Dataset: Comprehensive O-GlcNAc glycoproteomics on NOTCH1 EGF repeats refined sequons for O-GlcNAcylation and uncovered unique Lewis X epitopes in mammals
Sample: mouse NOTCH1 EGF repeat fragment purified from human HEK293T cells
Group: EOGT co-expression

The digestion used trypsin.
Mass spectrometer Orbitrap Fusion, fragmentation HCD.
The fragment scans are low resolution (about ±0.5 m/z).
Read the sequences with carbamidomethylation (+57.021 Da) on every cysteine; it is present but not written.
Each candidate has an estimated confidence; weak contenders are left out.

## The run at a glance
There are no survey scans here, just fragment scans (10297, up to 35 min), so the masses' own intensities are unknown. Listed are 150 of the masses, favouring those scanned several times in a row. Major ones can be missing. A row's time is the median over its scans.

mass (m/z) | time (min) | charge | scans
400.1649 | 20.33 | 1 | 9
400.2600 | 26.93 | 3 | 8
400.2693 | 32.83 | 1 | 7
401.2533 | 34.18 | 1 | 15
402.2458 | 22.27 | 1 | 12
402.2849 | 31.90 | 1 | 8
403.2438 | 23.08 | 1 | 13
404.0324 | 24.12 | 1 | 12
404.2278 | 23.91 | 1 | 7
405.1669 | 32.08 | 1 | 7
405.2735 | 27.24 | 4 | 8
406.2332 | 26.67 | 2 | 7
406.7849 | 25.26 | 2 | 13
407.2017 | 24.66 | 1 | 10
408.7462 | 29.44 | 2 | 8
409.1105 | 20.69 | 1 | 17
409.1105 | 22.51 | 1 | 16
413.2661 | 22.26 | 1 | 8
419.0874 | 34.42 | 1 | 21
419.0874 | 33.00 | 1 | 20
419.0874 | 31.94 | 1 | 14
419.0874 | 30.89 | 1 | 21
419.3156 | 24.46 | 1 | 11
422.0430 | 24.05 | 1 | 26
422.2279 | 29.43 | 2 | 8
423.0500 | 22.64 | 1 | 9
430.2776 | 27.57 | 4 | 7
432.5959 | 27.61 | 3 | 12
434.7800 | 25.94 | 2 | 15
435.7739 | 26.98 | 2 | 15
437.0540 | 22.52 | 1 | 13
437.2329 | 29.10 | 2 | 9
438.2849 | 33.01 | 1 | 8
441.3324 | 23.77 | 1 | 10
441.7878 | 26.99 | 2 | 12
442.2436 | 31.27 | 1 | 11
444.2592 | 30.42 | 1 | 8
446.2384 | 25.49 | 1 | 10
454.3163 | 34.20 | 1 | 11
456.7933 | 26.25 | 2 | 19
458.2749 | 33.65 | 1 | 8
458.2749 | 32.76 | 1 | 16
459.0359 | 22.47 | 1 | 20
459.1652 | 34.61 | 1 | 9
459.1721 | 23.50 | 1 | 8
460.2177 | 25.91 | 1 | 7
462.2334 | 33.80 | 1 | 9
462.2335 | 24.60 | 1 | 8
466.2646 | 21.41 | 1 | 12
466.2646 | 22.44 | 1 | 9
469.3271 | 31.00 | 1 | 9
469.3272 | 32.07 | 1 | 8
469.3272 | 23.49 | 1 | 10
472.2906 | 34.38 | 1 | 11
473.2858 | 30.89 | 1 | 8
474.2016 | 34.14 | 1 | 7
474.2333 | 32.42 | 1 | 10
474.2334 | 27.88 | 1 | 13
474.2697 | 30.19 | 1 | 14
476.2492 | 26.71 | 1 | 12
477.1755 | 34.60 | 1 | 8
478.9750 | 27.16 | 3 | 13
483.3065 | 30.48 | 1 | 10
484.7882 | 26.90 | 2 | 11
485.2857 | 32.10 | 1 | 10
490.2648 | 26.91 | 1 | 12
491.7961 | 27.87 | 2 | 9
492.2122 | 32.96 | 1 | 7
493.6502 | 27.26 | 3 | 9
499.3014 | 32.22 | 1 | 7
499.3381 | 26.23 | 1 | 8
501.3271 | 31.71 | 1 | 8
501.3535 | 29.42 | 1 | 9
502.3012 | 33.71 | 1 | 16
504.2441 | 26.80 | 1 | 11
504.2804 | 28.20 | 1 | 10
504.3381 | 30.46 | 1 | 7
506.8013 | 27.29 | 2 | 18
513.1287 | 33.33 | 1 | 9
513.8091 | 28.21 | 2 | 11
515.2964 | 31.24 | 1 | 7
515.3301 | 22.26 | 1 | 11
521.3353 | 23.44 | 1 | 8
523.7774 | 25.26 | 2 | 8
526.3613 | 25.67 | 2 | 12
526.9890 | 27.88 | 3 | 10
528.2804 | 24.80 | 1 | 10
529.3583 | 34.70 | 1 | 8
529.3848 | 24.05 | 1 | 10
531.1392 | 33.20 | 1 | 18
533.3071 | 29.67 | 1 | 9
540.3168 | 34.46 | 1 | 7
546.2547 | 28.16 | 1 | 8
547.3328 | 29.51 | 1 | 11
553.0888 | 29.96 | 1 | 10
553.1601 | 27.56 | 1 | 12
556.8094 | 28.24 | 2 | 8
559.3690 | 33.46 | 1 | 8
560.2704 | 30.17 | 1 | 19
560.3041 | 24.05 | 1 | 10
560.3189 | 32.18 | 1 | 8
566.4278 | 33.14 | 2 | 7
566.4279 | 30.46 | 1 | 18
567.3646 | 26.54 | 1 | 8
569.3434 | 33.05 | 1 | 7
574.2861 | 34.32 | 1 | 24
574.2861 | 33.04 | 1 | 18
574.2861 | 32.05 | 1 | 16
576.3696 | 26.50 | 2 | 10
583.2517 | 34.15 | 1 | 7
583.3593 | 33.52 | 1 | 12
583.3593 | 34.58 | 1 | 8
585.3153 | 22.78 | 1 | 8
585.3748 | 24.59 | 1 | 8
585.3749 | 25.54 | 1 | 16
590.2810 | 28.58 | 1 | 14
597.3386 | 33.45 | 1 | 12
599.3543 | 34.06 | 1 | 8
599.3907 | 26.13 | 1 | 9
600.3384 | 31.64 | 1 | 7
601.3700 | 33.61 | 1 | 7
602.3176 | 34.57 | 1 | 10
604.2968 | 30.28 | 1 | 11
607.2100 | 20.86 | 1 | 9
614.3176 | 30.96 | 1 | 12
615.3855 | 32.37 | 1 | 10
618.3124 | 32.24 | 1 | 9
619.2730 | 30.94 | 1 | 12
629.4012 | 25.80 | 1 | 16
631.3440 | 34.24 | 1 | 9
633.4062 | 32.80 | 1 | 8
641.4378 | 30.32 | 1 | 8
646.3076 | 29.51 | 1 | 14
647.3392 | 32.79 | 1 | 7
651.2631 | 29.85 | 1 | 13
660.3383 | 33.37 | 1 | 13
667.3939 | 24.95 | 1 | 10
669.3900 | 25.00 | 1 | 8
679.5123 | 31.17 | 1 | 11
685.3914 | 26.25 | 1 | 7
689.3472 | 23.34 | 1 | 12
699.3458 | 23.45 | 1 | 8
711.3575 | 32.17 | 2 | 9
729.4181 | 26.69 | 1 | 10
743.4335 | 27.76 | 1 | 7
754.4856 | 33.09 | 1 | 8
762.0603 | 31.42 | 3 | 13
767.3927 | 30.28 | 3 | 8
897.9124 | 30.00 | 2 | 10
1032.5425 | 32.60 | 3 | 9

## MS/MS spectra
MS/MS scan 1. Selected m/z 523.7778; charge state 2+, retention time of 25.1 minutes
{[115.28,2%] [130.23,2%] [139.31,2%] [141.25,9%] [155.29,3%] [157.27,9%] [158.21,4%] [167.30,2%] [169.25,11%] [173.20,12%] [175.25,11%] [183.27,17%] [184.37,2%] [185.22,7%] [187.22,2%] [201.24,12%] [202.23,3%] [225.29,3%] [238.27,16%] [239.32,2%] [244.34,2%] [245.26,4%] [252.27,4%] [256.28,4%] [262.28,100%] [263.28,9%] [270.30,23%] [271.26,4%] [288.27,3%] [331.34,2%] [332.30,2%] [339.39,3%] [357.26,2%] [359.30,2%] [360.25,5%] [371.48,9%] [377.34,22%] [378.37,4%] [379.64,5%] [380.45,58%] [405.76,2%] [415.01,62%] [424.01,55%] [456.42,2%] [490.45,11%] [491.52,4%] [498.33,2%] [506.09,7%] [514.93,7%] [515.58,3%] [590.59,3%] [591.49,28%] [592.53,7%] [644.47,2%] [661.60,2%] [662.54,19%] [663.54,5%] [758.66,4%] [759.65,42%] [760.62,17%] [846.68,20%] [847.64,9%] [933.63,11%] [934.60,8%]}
Peptide matches:
1. LSSPATLN(deam)SR [98%]
Peak labels:
  157.27 y1-H2O
  173.20 a2
  175.25 y1
  183.27 b2-H2O
  201.24 b2
  244.34 y2-H2O
  245.26 y2-NH3
  262.28 y2
  270.30 b3-H2O
  288.27 b3
  359.30 y3-H2O
  360.25 y3-NH3
  371.48 y7-H2O++
  377.34 y3
  378.37 y3 iso1
  380.45 y7++
  415.01 y8-H2O++
  424.01 y8++
  456.42 b5
  490.45 y4
  491.52 y4 iso1
  514.93 precursor-H2O++
  591.49 y5
  592.53 y5 iso1
  644.47 y6-H2O
  662.54 y6
  663.54 y6 iso1
  759.65 y7
  760.62 y7 iso1
  846.68 y8
  847.64 y8 iso1
  933.63 y9
  934.60 y9 iso1

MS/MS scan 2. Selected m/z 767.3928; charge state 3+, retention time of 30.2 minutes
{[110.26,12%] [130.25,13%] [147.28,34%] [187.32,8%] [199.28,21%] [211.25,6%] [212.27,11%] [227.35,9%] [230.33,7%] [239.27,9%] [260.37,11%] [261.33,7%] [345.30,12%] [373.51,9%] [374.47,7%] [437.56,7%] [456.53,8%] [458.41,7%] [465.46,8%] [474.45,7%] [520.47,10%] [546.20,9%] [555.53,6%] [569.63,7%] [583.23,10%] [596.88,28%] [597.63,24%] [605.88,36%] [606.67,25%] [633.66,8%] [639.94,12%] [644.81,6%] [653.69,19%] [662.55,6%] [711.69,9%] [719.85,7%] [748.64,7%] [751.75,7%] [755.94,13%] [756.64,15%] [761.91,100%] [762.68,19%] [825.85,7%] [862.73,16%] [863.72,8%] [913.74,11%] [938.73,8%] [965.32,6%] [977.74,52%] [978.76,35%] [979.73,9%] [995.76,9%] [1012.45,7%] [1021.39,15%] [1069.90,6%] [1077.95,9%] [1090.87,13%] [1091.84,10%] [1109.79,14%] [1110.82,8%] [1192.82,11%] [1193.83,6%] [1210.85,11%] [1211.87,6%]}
Peptide matches:
1. IITHPNFN(deam)GNTLDNDIM(ox)LIK [80%]
2. IITHPN(deam)FNGNTLDNDIM(ox)LIK [10%]
Peak labels (best match):
  110.26 imm H
  147.28 y1
  187.32 y3++
  227.35 b2
  260.37 y2
  373.51 y3
  437.56 a4
  465.46 b4
  520.47 y4
  546.20 y9++
  555.53 b10++
  605.88 b11++
  633.66 y5
  653.69 y11++ or b12-H2O++
  662.55 b12++
  748.64 y6
  862.73 y7
  863.72 y7 iso1
  938.73 b8
  977.74 y8
  978.76 y8 iso1
  995.76 b9
  1021.39 b18++
  1077.95 b19++
  1090.87 y9
  1091.84 y9 iso1
  1109.79 b10
  1110.82 b10 iso1
  1192.82 b11-H2O
  1193.83 b11-H2O iso1
  1210.85 b11
  1211.87 b11 iso1

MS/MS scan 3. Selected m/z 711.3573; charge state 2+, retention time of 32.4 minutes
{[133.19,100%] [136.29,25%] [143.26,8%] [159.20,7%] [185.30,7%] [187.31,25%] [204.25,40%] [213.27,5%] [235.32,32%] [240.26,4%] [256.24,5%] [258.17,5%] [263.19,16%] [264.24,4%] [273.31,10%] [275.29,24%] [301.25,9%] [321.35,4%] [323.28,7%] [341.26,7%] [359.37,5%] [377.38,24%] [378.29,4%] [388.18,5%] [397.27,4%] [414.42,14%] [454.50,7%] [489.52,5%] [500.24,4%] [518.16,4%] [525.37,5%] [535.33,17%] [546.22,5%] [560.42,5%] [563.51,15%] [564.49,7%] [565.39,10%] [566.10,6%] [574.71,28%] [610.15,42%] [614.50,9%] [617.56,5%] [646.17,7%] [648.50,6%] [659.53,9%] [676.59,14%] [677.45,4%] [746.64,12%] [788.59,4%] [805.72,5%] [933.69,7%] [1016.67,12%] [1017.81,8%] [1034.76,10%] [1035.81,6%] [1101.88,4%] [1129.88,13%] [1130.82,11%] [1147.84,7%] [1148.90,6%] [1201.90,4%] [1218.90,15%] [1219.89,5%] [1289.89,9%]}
Peptide matches:
1. YVNWIQ(deam)QTIAAN [80%]
2. YVNWIQQ(deam)TIAAN [10%]
3. YVN(deam)WIQQTIAAN [5%]
Peak labels (best match):
  133.19 y1
  159.20 imm W
  187.31 y2-NH3
  204.25 y2
  235.32 a2
  263.19 b2
  275.29 y3
  359.37 b3-H2O
  377.38 b3
  378.29 b3 iso1
  489.52 y5
  535.33 a4
  563.51 b4
  564.49 b4 iso1
  617.56 y6
  648.50 a5
  659.53 b5-NH3
  676.59 b5
  677.45 b5 iso1
  746.64 y7
  788.59 b6-NH3
  805.72 b6
  933.69 b7
  1016.67 b8-H2O
  1034.76 b8
  1035.81 b8 iso1
  1129.88 b9-H2O
  1147.84 b9
  1148.90 b9 iso1
  1201.90 b10-NH3
  1218.90 b10
  1219.89 b10 iso1
  1289.89 b11

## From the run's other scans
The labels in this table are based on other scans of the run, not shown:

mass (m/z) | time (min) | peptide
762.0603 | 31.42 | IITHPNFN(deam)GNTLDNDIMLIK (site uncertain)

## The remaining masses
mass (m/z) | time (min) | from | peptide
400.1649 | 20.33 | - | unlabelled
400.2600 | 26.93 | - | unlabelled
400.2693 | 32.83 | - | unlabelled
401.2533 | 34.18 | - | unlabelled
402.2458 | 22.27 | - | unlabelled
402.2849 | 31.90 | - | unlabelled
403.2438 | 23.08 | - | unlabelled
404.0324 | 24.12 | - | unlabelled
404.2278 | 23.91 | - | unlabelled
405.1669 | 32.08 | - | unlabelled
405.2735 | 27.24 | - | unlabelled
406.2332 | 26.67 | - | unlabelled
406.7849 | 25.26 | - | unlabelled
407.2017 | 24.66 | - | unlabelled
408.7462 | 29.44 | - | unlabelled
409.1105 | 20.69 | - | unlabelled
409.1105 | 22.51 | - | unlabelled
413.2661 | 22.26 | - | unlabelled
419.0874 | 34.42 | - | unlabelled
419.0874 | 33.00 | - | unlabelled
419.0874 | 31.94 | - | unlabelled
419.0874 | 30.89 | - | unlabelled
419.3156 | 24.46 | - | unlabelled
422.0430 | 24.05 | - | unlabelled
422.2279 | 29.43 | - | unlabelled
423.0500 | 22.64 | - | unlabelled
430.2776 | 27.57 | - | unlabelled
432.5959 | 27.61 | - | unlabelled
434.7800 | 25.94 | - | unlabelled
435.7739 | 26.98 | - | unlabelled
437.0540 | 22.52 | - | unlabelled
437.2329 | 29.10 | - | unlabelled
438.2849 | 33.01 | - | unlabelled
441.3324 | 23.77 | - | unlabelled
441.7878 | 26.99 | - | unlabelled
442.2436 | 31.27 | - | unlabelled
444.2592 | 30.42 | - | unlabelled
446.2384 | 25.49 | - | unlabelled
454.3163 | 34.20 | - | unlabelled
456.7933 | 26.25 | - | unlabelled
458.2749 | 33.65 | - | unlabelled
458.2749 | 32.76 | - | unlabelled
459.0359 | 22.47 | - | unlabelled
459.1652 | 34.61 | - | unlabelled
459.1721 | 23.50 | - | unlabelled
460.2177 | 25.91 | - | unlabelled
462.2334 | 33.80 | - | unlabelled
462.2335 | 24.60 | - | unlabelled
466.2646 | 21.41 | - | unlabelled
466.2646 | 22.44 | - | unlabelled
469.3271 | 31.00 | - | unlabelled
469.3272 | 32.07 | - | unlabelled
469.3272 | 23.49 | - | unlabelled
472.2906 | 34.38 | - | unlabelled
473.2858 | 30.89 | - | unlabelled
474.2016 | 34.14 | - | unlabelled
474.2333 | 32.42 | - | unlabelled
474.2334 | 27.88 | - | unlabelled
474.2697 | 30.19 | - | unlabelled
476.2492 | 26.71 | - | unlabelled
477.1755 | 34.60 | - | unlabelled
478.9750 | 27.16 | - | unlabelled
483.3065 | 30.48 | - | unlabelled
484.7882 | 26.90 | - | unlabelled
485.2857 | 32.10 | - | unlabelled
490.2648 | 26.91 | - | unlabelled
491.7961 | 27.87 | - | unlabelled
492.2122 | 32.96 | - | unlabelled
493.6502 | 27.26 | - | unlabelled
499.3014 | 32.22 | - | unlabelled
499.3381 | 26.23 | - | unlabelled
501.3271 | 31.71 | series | likely a PEG-type polymer or detergent, one of a series with steps of C2H4O
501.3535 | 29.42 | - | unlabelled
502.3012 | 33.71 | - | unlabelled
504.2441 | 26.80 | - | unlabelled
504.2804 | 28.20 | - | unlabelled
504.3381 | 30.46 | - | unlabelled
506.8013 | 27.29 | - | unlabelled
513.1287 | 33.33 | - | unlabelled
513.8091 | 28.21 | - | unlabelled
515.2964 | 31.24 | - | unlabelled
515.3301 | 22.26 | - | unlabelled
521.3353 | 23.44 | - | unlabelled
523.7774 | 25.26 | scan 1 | LSSPATLN(deam)SR
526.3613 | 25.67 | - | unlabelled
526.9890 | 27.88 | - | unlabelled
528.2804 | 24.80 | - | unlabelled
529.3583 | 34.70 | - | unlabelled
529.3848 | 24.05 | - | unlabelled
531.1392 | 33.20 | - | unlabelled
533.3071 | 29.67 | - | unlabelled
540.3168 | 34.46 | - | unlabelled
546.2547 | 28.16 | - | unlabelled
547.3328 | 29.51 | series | likely a PEG-type polymer or detergent, one of a series with steps of C2H4O
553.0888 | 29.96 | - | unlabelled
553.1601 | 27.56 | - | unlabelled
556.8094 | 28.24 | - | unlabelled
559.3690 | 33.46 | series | likely a PEG-type polymer or detergent, one of a series with steps of C2H4O
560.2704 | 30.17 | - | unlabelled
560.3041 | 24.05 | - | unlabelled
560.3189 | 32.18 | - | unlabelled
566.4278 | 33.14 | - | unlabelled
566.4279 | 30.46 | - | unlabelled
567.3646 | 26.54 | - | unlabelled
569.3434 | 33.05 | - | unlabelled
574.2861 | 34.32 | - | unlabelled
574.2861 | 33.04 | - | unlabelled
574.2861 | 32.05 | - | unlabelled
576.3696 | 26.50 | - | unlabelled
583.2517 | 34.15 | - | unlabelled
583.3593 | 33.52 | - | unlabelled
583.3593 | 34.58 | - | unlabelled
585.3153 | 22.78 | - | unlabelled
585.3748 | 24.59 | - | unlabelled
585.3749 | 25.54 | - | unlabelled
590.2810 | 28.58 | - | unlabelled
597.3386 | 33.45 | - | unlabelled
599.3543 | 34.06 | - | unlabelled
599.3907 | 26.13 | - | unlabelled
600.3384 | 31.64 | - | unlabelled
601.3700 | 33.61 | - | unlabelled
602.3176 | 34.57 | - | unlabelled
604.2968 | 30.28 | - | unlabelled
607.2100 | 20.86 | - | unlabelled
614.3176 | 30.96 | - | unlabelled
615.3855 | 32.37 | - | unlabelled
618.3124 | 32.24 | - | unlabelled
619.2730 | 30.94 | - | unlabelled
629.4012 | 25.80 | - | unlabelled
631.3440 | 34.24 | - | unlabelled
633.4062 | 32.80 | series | likely a PEG-type polymer or detergent, one of a series with steps of C2H4O
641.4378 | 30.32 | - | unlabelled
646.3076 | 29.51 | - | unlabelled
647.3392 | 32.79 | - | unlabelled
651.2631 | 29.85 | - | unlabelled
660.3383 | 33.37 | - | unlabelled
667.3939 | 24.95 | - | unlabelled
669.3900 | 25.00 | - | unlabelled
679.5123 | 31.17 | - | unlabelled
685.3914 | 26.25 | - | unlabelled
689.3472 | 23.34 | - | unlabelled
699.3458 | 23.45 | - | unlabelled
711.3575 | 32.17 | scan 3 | YVNWIQ(deam)QTIAAN (site uncertain)
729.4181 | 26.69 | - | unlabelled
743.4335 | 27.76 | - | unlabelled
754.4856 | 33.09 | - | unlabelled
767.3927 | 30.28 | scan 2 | IITHPNFN(deam)GNTLDNDIM(ox)LIK (site uncertain)
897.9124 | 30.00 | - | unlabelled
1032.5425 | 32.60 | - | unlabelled